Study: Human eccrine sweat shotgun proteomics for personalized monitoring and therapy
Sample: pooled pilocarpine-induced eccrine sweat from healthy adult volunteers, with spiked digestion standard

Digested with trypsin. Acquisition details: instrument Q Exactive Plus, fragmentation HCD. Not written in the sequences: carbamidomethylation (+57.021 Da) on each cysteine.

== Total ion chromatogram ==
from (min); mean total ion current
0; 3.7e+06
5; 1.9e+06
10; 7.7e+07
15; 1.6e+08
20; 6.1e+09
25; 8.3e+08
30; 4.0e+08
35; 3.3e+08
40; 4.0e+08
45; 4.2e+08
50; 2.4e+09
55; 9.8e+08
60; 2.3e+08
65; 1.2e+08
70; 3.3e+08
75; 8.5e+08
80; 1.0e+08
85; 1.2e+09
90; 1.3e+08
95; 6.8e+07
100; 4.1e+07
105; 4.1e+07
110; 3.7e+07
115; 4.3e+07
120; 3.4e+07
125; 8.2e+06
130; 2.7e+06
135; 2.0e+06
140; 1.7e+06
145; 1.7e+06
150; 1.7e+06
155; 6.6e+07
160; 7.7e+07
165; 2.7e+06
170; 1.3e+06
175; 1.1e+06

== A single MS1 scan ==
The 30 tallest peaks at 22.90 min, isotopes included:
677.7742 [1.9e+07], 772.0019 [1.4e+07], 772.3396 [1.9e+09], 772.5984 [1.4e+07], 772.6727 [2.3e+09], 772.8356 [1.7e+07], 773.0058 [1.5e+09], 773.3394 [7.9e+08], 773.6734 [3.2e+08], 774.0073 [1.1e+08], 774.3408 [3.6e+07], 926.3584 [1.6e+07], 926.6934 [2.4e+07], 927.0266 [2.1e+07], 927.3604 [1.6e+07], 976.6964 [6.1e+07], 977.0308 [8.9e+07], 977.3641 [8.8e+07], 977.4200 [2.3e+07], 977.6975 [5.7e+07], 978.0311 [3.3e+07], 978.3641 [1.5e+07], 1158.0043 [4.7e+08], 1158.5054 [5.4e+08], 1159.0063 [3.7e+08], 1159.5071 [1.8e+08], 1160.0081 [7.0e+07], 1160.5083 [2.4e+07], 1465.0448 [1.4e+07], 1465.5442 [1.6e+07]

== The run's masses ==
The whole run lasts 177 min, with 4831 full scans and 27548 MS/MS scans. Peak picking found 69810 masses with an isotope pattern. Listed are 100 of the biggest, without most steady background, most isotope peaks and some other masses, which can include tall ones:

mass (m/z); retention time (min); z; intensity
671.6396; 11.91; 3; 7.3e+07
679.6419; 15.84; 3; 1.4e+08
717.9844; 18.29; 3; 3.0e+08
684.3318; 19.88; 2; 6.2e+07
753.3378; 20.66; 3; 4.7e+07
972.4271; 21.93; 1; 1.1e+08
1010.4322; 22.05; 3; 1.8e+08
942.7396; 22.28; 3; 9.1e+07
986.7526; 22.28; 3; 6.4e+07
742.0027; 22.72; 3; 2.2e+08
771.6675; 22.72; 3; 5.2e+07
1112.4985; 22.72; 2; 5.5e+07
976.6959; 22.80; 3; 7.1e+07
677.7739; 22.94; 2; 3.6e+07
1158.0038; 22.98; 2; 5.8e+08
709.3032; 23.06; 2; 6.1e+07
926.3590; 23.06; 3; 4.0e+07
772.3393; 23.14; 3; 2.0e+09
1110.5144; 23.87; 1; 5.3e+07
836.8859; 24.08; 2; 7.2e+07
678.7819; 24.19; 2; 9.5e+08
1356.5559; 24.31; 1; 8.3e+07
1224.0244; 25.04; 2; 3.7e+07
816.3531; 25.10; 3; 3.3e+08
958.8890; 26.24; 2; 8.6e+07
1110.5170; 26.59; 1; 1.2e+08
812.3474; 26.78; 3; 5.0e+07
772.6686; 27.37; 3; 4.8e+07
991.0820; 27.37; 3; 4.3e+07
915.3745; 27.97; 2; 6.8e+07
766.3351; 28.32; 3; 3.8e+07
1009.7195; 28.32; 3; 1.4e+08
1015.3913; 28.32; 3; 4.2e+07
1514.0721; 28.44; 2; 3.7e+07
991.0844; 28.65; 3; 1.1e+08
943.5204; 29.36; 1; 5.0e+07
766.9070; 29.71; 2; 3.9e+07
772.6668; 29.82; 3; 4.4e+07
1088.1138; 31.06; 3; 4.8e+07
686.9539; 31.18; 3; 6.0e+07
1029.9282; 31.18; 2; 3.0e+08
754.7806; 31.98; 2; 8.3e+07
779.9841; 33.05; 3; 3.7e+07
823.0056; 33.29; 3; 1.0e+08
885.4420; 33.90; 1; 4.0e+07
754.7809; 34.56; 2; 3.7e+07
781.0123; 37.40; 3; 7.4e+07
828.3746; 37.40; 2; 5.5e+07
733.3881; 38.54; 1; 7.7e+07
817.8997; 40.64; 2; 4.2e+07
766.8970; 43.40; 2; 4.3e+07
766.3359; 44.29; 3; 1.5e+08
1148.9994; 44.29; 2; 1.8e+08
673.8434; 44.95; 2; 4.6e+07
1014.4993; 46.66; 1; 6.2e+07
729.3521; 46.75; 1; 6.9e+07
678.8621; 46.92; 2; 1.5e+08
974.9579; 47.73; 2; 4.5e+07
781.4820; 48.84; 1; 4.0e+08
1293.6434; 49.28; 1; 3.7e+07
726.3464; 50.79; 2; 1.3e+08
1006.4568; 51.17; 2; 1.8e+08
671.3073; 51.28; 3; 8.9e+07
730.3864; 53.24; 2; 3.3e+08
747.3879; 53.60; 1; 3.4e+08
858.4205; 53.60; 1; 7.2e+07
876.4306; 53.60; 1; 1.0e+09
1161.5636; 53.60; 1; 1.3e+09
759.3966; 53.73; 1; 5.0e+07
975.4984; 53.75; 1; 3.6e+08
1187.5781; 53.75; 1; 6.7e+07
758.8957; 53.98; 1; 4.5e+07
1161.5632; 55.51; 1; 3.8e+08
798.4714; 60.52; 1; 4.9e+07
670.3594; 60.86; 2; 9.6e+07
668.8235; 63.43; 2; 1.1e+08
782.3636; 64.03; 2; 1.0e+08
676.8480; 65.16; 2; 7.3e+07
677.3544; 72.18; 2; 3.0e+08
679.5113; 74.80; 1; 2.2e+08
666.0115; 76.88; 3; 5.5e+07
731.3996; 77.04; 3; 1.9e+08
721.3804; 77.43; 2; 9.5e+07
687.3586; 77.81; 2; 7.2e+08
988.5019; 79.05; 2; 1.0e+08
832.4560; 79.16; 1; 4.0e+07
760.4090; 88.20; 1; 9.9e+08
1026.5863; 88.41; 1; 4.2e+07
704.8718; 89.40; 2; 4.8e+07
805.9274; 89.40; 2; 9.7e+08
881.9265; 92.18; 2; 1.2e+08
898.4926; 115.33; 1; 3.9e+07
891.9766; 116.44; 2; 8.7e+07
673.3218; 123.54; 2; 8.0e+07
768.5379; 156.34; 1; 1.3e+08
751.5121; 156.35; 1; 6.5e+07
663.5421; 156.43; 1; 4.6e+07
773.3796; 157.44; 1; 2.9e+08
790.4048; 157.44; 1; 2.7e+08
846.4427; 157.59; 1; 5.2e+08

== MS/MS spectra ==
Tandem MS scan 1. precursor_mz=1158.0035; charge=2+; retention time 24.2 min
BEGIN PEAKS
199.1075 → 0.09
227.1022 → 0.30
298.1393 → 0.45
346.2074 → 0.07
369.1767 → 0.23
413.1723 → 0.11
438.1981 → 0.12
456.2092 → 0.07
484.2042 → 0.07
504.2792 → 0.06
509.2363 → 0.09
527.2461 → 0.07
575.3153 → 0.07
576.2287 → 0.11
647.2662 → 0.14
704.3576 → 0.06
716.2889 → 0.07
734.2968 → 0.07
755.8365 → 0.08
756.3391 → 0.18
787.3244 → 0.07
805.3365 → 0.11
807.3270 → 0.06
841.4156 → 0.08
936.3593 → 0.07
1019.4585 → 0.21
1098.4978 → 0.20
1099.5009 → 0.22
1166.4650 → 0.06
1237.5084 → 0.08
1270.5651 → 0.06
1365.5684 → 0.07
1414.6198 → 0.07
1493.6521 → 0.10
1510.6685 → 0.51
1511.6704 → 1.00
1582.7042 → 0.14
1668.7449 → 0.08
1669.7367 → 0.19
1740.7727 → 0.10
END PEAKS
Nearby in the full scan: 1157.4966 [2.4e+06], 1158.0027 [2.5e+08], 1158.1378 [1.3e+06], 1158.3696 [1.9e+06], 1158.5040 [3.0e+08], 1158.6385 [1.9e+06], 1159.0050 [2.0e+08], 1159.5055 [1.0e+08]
Ranking: {"YDPEAASAPGSGNPCHEASAAQK": 0.90}
Peak identities: y15 = 1510.6685, int(PEA) = 298.1393, int(PEAA) = 369.1767, y10 13C = 1099.5009, y10 = 1098.4978, b6 = 647.2662, b5 = 576.2287, b8 = 805.3365, y15-17 = 1493.6521, y17 = 1668.7449, y15^2 = 755.8365, y8 = 841.4156, b7-18 = 716.2889, y3 = 346.2074, int(PEAAS) = 456.2092, b7 = 734.2968, int(PEAASA) = 527.2461, y6 = 575.3153, b8-18 = 787.3244, y5 = 504.2792, y7 = 704.3576

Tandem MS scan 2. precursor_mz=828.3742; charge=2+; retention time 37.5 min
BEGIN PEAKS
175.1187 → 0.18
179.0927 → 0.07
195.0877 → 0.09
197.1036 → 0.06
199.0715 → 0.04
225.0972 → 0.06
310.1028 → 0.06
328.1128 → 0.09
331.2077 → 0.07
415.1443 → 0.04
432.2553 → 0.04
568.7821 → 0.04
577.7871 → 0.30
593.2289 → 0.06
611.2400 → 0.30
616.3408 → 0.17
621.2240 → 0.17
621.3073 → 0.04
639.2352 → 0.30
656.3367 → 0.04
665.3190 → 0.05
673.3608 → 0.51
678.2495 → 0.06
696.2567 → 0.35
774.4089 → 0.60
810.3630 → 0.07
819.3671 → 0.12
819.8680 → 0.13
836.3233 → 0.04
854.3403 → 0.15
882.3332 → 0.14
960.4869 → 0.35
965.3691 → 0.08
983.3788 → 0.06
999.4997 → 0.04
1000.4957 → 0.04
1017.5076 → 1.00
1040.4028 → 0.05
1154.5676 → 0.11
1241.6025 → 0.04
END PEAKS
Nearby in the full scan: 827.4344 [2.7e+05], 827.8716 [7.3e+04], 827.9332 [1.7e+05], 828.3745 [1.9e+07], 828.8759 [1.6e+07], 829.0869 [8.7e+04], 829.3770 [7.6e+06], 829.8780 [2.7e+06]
Ranking: {"[Gln->pyro-Glu]-QSESSHGWTGPSTGVR": 0.99}
Peak identities: y10 = 1017.5076, y8 = 774.4089, y7 = 673.3608, y9 = 960.4869, b7 = 696.2567, y11^2 = 577.7871, b6 = 639.2352, a6 = 611.2400, y1 = 175.1187, y6 = 616.3408, b6-18 = 621.2240, a8 = 854.3403, b8 = 882.3332, precursor-18^2 13C = 819.8680, precursor-18^2 = 819.3671, y11 = 1154.5676, int(HG) = 195.0877, b3 = 328.1128, b9-18 = 965.3691, y3 = 331.2077, int(SH) = 225.0972, b3-18 = 310.1028, int(SH-28) = 197.1036, b7-18 = 678.2495, b9 = 983.3788, b10 = 1040.4028, b2 = 199.0715, y12 = 1241.6025, y7-17 = 656.3367, y12^2 = 621.3073, y11-18^2 = 568.7821, y10-18 13C = 1000.4957, y4 = 432.2553, b4 = 415.1443, y10-18 = 999.4997

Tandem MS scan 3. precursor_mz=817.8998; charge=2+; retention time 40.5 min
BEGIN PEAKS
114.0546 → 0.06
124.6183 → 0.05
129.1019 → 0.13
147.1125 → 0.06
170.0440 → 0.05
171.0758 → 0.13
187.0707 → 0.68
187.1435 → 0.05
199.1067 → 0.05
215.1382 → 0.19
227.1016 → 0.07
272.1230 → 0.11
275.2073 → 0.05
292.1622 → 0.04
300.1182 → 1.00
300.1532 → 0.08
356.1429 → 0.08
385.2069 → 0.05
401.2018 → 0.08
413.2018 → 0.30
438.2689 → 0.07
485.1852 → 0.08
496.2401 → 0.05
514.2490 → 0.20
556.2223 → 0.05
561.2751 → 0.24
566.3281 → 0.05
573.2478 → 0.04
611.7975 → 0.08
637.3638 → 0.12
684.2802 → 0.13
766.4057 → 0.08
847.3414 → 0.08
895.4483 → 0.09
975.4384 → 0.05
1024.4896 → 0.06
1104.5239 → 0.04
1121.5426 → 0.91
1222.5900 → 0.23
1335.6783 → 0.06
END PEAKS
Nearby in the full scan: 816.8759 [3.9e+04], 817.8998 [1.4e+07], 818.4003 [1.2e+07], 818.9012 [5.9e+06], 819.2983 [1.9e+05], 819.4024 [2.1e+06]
Ranking: {"[Acetyl]-AGELTPEEEAQYKK": 0.99}
Peak identities: b3 = 300.1182, y9 = 1121.5426, int(GE) = 187.0707, b4 = 413.2018, y9^2 = 561.2751, y10 = 1222.5900, b5 = 514.2490, int(LT) = 215.1382, int(PEEEAQ) = 684.2802, b2 = 171.0758, y1-18 = 129.1019, y5 = 637.3638, a3 = 272.1230, y7 = 895.4483, int(PEEE) = 485.1852, y10^2 = 611.7975, int(GEL) = 300.1532, int(PEE) = 356.1429, int(GELT) = 401.2018, y6 = 766.4057, y3 = 438.2689, int(PE) = 227.1016, y8 = 1024.4896, y11 = 1335.6783, b1 = 114.0546, y1 = 147.1125, int(PEEEA) = 556.2223, y2 = 275.2073, a4 = 385.2069, int(TP) = 199.1067, int(LT-28) = 187.1435, y4 = 566.3281, b5-18 = 496.2401, y9-17 = 1104.5239, int(YK) = 292.1622

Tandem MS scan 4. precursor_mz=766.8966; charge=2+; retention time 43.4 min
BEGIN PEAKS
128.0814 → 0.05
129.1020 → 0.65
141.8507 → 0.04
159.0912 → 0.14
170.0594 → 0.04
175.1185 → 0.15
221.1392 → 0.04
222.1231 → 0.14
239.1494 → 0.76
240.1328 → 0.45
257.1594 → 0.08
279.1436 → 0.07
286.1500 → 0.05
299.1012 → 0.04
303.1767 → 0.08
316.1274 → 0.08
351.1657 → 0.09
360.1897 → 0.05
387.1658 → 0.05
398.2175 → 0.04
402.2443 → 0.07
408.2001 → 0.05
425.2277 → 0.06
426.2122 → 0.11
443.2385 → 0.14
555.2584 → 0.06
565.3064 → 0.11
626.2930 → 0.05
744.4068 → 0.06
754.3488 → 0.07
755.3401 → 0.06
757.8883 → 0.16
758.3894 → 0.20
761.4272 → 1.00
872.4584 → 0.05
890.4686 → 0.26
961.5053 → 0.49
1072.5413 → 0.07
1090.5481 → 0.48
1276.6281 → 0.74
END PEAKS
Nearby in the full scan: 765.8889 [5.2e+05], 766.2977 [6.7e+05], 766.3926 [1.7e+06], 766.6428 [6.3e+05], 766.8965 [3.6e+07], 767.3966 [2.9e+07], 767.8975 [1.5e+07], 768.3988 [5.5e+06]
Ranking: {"QKWEAEPVYVQR": 0.99}
Peak identities: y6 = 761.4272, b2-18 = 239.1494, y10 = 1276.6281, y8 = 961.5053, y9 = 1090.5481, b2-17 = 240.1328, y7 = 890.4686, precursor-18^2 13C = 758.3894, precursor-18^2 = 757.8883, y1 = 175.1185, b3 = 443.2385, imm W = 159.0912, b3-17 = 426.2122, y4 = 565.3064, y2 = 303.1767, b2 = 257.1594, int(WE) = 316.1274, y3 = 402.2443, b6-18 = 754.3488, y9-18 = 1072.5413, b3-18 = 425.2277, y6-17 = 744.4068, b4-17 = 555.2584, b6-17 = 755.3401, b5-17 = 626.2930, y2-17 = 286.1500, y7-18 = 872.4584, int(PVY) = 360.1897, int(WEA) = 387.1658

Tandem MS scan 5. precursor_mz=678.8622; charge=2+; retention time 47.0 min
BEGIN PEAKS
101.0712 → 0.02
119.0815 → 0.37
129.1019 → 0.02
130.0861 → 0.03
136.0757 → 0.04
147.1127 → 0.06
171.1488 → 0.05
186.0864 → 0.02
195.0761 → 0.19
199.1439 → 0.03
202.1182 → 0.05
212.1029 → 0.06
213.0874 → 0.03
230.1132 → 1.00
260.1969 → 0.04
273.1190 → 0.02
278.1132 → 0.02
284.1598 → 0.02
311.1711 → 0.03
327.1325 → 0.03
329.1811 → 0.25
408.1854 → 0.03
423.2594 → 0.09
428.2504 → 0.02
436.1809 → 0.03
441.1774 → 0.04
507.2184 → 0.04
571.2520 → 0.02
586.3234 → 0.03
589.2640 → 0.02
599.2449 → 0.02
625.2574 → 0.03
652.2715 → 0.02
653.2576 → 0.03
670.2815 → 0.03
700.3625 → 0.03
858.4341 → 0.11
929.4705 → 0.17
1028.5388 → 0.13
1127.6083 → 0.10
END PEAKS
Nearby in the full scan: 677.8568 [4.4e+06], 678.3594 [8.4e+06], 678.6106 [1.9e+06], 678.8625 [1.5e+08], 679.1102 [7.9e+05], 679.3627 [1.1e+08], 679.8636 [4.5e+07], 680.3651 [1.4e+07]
Ranking: {"TQVVAGTNYYIK": 0.99}
Peak identities: b2 = 230.1132, b3 = 329.1811, y8 = 929.4705, y9 = 1028.5388, y7 = 858.4341, y10 = 1127.6083, y3 = 423.2594, y1 = 147.1127, b2-18 = 212.1029, a2 = 202.1182, int(VV-28) = 171.1488, int(NYY) = 441.1774, imm Y = 136.0757, y2 = 260.1969, y4 = 586.3234, b3-18 = 311.1711, y5 = 700.3625, int(GTNY) = 436.1809, y1-17 = 130.0861, int(VV) = 199.1439, int(YY) = 327.1325, b2-17 = 213.0874, y1-18 = 129.1019, b4 = 428.2504, int(NY) = 278.1132, imm Q = 101.0712, int(GTN) = 273.1190

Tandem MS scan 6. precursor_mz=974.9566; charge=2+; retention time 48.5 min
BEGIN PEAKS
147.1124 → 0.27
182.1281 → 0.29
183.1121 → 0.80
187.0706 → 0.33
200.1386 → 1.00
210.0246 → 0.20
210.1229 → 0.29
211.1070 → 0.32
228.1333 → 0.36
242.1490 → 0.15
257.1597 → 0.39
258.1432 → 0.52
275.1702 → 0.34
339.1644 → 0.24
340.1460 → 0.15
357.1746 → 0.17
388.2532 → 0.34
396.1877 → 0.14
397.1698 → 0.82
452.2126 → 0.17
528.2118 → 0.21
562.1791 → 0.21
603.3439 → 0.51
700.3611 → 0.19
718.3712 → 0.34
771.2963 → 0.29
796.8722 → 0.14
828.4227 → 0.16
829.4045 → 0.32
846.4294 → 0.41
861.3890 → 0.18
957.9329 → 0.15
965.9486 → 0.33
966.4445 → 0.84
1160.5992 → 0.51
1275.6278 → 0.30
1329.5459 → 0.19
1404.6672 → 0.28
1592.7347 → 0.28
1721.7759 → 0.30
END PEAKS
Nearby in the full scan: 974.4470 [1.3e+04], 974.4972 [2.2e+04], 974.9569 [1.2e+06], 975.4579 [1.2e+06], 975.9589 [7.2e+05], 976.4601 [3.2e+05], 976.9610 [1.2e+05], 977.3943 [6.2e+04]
Ranking: {"QVEGMEDWKQDSQLQK": 0.99}
Peak identities: a2 = 200.1386, precursor-17^2 = 966.4445, b4-17 = 397.1698, y2-17 = 258.1432, y5 = 603.3439, y9 = 1160.5992, y7 = 846.4294, y2-18 = 257.1597, b2 = 228.1333, y3 = 388.2532, y6 = 718.3712, y2 = 275.1702, int(EG) = 187.0706, precursor-18^2 = 965.9486, b2-17 = 211.1070, y7-17 = 829.4045, y10 = 1275.6278, y14 = 1721.7759, b7-18 = 771.2963, b2-18 = 210.1229, y13 = 1592.7347, y11 = 1404.6672, y1 = 147.1124, b3-18 = 339.1644, b5-17 = 528.2118, y6-18 = 700.3611, b11-17 = 1329.5459, y14^2 = 861.3890, b3 = 357.1746, y7-18 = 828.4227, int(QL) = 242.1490, b3-17 = 340.1460, b4-18 = 396.1877, y13^2 = 796.8722

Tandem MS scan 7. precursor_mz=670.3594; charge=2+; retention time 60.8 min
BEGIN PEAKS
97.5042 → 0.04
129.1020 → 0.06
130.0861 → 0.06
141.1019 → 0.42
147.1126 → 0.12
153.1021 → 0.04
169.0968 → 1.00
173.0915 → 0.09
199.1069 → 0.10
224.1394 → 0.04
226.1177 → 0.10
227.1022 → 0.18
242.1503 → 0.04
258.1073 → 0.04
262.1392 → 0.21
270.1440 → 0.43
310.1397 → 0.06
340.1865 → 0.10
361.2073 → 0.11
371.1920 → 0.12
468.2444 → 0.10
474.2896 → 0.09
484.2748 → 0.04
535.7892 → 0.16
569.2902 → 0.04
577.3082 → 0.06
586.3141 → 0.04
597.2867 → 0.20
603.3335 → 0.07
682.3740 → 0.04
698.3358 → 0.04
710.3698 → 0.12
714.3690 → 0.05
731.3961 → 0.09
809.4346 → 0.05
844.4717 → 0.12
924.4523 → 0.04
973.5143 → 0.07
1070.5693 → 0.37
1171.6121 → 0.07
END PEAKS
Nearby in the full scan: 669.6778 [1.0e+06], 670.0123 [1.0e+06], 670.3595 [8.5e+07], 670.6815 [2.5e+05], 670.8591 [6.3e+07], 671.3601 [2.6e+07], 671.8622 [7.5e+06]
Ranking: {"PATPEIQEIVDK": 0.99}
Peak identities: b2 = 169.0968, b3 = 270.1440, a2 = 141.1019, y9 = 1070.5693, y2 = 262.1392, int(PEIQE) = 597.2867, int(PE) = 227.1022, y9^2 = 535.7892, int(EIQ) = 371.1920, y1 = 147.1126, y7 = 844.4717, int(PEIQEI) = 710.3698, y3 = 361.2073, int(PEI) = 340.1865, int(PEIQ) = 468.2444, int(TP) = 199.1069, y4 = 474.2896, int(AT) = 173.0915, y6 = 731.3961, y10 = 1171.6121, y8 = 973.5143, y5 = 603.3335, y1-17 = 130.0861, y10-18^2 = 577.3082, y1-18 = 129.1020, y6-17 = 714.3690, y10^2 = 586.3141, int(QE) = 258.1073, a3 = 242.1503, int(IQEI) = 484.2748

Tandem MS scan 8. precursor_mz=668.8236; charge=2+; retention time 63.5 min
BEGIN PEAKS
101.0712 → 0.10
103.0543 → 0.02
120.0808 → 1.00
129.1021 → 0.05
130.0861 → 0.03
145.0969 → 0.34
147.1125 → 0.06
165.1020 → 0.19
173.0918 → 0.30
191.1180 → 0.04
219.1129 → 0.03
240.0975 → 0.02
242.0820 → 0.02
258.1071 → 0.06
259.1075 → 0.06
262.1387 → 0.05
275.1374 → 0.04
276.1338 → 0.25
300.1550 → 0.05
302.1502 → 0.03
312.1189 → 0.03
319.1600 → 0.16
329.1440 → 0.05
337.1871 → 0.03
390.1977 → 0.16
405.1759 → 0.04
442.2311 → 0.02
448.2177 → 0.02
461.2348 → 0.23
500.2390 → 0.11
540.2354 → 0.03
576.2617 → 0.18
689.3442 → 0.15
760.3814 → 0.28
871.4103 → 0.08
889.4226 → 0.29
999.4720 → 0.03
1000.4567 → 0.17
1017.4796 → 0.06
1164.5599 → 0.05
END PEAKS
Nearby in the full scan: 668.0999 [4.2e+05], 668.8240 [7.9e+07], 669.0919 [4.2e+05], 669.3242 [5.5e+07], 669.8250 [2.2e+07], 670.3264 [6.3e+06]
Ranking: {"TAFQEALDAAGDK": 0.99}
Peak identities: imm F = 120.0808, a2 = 145.0969, b2 = 173.0918, y9 = 889.4226, y8 = 760.3814, int(FQ) = 276.1338, y5 = 461.2348, y6 = 576.2617, y4 = 390.1977, y3 = 319.1600, y7 = 689.3442, y10-18^2 = 500.2390, imm Q = 101.0712, y9-18 = 871.4103, y1 = 147.1125, y10 = 1017.4796, int(QE) = 258.1071, int(ALD) = 300.1550, y2 = 262.1387, y1-18 = 129.1021, y11 = 1164.5599, int(QEA) = 329.1440, int(AF-28) = 191.1180, int(FQE) = 405.1759, int(AF) = 219.1129, y10-18 = 999.4720, y1-17 = 130.0861, b3-18 = 302.1502, int(QEAL) = 442.2311, b4 = 448.2177, int(QE-18) = 240.0975

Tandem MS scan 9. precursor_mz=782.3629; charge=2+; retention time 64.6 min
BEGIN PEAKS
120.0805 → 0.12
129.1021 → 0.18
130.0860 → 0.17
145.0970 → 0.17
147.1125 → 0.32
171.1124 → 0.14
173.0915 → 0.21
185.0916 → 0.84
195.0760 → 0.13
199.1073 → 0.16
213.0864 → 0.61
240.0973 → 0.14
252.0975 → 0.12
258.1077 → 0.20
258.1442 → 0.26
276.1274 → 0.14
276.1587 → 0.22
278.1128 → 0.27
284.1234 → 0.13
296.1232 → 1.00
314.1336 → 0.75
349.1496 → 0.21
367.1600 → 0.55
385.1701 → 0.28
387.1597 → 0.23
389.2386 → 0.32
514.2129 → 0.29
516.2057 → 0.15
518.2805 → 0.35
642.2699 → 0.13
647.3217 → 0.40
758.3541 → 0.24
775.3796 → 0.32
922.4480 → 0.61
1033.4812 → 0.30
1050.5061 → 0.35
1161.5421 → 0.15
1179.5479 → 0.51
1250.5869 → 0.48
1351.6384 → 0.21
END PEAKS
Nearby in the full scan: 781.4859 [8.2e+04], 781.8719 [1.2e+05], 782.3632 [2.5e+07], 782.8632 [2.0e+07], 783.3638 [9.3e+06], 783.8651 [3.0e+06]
Ranking: {"DPTAEQFQEELEK": 0.99}
Peak identities: b3-18 = 296.1232, a2 = 185.0916, b3 = 314.1336, b2 = 213.0864, y7 = 922.4480, b4-18 = 367.1600, y9 = 1179.5479, y10 = 1250.5869, y5 = 647.3217, y8 = 1050.5061, y4 = 518.2805, y3 = 389.2386, y6 = 775.3796, y1 = 147.1125, y8-17 = 1033.4812, b5 = 514.2129, b4 = 385.1701, y2-18 = 258.1442, y6-17 = 758.3541, y11 = 1351.6384, int(TA) = 173.0915, int(EQ) = 258.1077, y1-18 = 129.1021, y1-17 = 130.0860, int(TA-28) = 145.0970, int(PT) = 199.1073, y9-18 = 1161.5421, int(PT-28) = 171.1124, int(EQ-18) = 240.0973, b2-18 = 195.0760, b6 = 642.2699, imm F = 120.0805

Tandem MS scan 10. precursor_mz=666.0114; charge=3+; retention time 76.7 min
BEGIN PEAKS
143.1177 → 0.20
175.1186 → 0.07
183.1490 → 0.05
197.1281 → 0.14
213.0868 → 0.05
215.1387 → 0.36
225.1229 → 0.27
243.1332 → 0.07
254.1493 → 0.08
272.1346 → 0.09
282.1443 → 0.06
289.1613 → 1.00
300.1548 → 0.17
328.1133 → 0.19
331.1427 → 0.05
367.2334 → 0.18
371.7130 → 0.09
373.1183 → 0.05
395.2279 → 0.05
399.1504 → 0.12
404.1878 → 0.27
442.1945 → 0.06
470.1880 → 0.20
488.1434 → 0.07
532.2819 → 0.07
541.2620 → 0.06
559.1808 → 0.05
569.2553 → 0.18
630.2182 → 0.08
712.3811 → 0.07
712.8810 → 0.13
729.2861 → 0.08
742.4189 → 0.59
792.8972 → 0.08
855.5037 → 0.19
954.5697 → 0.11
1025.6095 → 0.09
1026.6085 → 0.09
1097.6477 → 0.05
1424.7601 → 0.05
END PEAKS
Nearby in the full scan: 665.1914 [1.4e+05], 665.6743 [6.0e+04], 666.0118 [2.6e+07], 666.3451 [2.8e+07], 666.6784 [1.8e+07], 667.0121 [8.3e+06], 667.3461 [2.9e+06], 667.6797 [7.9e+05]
Ranking: {"ELGICPDDAAVIPIKN[Deamidated]NR": 0.98}
Peak identities: y2 = 289.1613, y6 = 742.4189, a2 = 215.1387, b2-18 = 225.1229, y3 = 404.1878, int(PDDAA) = 470.1880, int(PDD) = 328.1133, y7 = 855.5037, int(PDDAAV) = 569.2553, b3 = 300.1548, int(PDDA) = 399.1504, y8 = 954.5697, y9 13C = 1026.6085, y6^2 = 371.7130, y9 = 1025.6095, y2-17 = 272.1346, b2 = 243.1332, y4 = 532.2819, int(CPDD) = 488.1434, y1 = 175.1186, y13^2 = 712.3811, b3-18 = 282.1443, int(GIC) = 331.1427, b4-18 = 395.2279, int(PD) = 213.0868, int(CPD) = 373.1183

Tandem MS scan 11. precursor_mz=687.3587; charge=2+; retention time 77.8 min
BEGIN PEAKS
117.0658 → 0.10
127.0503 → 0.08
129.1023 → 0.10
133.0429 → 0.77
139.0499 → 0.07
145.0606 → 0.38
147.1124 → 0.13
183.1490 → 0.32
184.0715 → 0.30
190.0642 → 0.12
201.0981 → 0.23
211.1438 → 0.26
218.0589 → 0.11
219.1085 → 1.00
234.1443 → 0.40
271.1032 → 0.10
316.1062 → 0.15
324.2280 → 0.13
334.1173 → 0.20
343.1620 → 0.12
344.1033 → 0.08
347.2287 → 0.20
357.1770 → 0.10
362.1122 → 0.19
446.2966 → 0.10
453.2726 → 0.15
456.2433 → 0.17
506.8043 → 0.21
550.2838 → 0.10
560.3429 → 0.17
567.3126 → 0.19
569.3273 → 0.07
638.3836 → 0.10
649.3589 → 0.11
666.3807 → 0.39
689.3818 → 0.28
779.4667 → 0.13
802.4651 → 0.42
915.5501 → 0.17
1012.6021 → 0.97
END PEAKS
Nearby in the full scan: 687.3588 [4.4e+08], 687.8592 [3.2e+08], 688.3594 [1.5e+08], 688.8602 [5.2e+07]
Ranking: {"GSGCPLLENVISK": 0.99}
Peak identities: y9 = 1012.6021, imm C(cam) = 133.0429, y7 = 802.4651, y2 = 234.1443, int(PLLENV) = 666.3807, b2 = 145.0606, int(PL-28) = 183.1490, b3-18 = 184.0715, y6 = 689.3818, int(PL) = 211.1438, y9^2 = 506.8043, a4 = 334.1173, y3 = 347.2287, int(PLLEN) = 567.3126, b4 = 362.1122, y5 = 560.3429, y8 = 915.5501, int(LENV) = 456.2433, int(PLLE) = 453.2726, int(PLL) = 324.2280, y1 = 147.1124, int(GC-28) = 190.0642, int(ENV) = 343.1620, int(GC) = 218.0589, y1-18 = 129.1023, int(LEN) = 357.1770, y4 = 446.2966, a2 = 117.0658, b2-18 = 127.0503, b4-18 = 344.1033

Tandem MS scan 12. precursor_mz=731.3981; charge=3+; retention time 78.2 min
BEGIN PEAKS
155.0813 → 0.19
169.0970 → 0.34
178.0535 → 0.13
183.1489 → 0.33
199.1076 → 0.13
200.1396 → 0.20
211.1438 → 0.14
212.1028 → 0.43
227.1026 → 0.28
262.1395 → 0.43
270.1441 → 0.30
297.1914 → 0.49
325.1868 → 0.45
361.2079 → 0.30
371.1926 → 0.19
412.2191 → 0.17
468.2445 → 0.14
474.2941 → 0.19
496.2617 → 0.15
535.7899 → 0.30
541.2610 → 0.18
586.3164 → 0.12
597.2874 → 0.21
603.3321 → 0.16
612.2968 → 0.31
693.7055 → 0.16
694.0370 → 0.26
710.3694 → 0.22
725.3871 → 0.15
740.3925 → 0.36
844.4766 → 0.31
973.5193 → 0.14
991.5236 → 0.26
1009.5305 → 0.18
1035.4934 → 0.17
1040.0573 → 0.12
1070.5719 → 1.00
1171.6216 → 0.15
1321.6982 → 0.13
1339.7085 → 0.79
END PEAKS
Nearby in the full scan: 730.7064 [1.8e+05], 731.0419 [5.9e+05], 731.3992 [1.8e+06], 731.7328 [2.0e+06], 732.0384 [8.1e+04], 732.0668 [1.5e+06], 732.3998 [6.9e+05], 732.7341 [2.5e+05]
Compared with scan 7, this peptide measures about 852.47 Da heavier. Recurring here: that scan's y4, y5, y7, y8, y9, y9^2, y10 and y10^2.
Ranking: {"IPGGLSEAKPATPEIQEIVDK": 0.99}
Peak identities: y9 = 1070.5719, y12 = 1339.7085, a4 = 297.1914, b4 = 325.1868, int(PGG) = 212.1028, y2 = 262.1395, int(PA) = 169.0970, a2 = 183.1489, y7 = 844.4766, y3 = 361.2079, y9^2 = 535.7899, int(PAT) = 270.1441, int(PE) = 227.1026, y20^3 13C = 694.0370, y19^2 = 991.5236, int(PEIQEI) = 710.3694, int(PEIQE) = 597.2874, int(AK) = 200.1396, int(PG) = 155.0813, y4 = 474.2941, int(EIQ) = 371.1926, int(PGGLSE) = 541.2610, int(PGGLS) = 412.2191, y5 = 603.3321, y20^3 = 693.7055, y10 = 1171.6216, b8 = 725.3871, b2 = 211.1438, y8 = 973.5193, int(PEIQ) = 468.2445, y12-18 = 1321.6982, int(TP) = 199.1076, y20^2 = 1040.0573, y10^2 = 586.3164

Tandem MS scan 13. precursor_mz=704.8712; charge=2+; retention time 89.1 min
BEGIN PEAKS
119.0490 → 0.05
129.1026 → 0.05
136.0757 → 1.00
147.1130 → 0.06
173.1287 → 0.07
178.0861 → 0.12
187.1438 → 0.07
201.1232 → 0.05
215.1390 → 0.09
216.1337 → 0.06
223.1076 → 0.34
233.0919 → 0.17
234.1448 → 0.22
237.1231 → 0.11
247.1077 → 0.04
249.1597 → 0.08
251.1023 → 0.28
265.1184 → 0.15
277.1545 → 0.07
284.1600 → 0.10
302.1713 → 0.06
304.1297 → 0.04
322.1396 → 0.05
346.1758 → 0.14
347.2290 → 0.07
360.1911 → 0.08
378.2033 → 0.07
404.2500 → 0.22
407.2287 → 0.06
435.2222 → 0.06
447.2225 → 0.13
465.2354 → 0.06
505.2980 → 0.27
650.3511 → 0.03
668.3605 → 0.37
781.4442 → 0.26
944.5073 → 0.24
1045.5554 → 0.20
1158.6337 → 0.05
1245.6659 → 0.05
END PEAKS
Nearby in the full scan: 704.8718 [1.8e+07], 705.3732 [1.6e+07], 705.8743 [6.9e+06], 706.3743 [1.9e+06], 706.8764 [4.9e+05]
Ranking: {"YSLTYIYTGLSK": 0.99}
Peak identities: imm Y = 136.0757, y6 = 668.3605, a2 = 223.1076, b2 = 251.1023, y5 = 505.2980, y7 = 781.4442, y8 = 944.5073, y4 = 404.2500, y2 = 234.1448, y9 = 1045.5554, b2-18 = 233.0919, int(TY) = 265.1184, b3-18 = 346.1758, b4-18 = 447.2225, int(TY-28) = 237.1231, int(SLT-18) = 284.1600, int(LT) = 215.1390, int(LTY-18) = 360.1911, int(YI-28) = 249.1597, int(SL-28) = 173.1287, int(LTY) = 378.2033, int(YI) = 277.1545, int(LT-28) = 187.1438, y3 = 347.2290, int(SLT) = 302.1713, int(IYTG) = 435.2222, b4 = 465.2354, y1 = 147.1130, y2-18 = 216.1337, int(SL) = 201.1232, int(YTG) = 322.1396, y11 = 1245.6659, y1-18 = 129.1026, y10 = 1158.6337, int(TY-18) = 247.1077, int(YTG-18) = 304.1297, y6-18 = 650.3511

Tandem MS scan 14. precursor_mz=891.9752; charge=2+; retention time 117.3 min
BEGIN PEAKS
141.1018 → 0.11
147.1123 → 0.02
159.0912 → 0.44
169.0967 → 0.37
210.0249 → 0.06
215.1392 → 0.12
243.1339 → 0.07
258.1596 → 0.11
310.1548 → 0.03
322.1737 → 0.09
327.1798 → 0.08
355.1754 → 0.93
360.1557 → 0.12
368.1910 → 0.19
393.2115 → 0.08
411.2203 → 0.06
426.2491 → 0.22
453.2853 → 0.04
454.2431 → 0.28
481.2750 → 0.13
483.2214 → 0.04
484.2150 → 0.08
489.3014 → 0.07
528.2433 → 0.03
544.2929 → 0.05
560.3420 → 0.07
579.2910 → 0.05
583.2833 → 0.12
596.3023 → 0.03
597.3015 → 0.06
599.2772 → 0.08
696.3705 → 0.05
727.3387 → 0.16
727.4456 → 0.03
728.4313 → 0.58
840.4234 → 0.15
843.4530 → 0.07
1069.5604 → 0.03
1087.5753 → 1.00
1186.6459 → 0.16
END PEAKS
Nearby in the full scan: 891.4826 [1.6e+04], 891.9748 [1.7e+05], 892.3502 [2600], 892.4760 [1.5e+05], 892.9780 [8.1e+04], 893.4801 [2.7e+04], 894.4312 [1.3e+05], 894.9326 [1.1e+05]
Ranking: {"EIPAWVPFDPAAQITK": 0.99}
Peak identities: y10 = 1087.5753, int(PAW) = 355.1754, y7 = 728.4313, imm W = 159.0912, int(PA) = 169.0967, int(PAWV) = 454.2431, int(PAAQ) = 368.1910, y11 = 1186.6459, int(PAAQI) = 481.2750, a2 = 215.1392, int(PFD) = 360.1557, int(PA-28) = 141.1018, b3-18 = 322.1737, int(PFDPAA) = 599.2772, b4-18 = 393.2115, y8 = 843.4530, y5 = 560.3420, b2 = 243.1339, y4 = 489.3014, b4 = 411.2203, b5 = 597.3015, b6 = 696.3705, b5-18 = 579.2910, y10^2 = 544.2929, y10-18 = 1069.5604, int(PFDPA) = 528.2433, y1 = 147.1123

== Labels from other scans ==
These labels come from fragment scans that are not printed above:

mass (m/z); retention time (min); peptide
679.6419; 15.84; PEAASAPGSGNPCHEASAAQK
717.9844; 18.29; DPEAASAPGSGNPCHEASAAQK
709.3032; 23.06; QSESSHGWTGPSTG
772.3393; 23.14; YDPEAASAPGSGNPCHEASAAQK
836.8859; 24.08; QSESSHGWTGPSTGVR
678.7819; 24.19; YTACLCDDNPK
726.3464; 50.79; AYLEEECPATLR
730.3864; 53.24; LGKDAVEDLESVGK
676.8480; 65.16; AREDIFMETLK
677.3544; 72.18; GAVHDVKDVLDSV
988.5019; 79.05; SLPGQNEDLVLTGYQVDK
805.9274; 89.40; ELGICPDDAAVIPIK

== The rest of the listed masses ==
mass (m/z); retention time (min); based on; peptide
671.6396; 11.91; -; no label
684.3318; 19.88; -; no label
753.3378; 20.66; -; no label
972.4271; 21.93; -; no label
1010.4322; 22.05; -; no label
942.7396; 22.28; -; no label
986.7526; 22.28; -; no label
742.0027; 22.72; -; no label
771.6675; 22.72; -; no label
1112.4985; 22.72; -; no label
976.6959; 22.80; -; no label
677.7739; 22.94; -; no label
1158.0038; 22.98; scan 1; YDPEAASAPGSGNPCHEASAAQK
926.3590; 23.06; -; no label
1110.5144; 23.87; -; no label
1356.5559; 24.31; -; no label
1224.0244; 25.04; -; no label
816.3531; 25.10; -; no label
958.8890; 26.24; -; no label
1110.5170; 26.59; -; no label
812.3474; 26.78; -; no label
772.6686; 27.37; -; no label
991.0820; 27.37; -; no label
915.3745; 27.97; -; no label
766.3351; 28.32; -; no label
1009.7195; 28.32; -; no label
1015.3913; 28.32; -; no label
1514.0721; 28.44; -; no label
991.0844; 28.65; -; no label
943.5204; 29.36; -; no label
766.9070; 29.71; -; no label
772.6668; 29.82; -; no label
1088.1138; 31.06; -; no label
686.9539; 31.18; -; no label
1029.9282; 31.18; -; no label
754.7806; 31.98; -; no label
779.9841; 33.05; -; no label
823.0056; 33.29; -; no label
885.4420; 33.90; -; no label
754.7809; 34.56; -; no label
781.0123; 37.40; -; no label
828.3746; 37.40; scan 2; [Gln->pyro-Glu]-QSESSHGWTGPSTGVR
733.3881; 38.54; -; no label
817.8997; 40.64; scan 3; [Acetyl]-AGELTPEEEAQYKK
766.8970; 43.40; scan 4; QKWEAEPVYVQR
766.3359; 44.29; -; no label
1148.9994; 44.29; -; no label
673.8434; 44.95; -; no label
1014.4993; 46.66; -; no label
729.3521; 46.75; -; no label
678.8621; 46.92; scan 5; TQVVAGTNYYIK
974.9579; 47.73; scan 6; QVEGMEDWKQDSQLQK
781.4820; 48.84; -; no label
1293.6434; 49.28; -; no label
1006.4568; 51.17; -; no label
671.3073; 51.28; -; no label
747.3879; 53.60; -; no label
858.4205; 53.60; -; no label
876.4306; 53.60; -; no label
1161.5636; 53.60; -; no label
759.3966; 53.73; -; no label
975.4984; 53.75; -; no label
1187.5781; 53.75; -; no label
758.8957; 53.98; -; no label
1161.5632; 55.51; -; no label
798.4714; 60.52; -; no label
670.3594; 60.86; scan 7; PATPEIQEIVDK
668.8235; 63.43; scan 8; TAFQEALDAAGDK
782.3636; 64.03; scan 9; DPTAEQFQEELEK
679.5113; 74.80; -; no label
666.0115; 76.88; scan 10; ELGICPDDAAVIPIKN[Deamidated]NR
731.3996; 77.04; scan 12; IPGGLSEAKPATPEIQEIVDK
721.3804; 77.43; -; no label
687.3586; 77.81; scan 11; GSGCPLLENVISK
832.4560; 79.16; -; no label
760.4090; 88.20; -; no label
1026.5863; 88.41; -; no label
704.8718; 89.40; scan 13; YSLTYIYTGLSK
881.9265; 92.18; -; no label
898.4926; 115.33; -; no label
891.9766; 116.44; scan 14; EIPAWVPFDPAAQITK
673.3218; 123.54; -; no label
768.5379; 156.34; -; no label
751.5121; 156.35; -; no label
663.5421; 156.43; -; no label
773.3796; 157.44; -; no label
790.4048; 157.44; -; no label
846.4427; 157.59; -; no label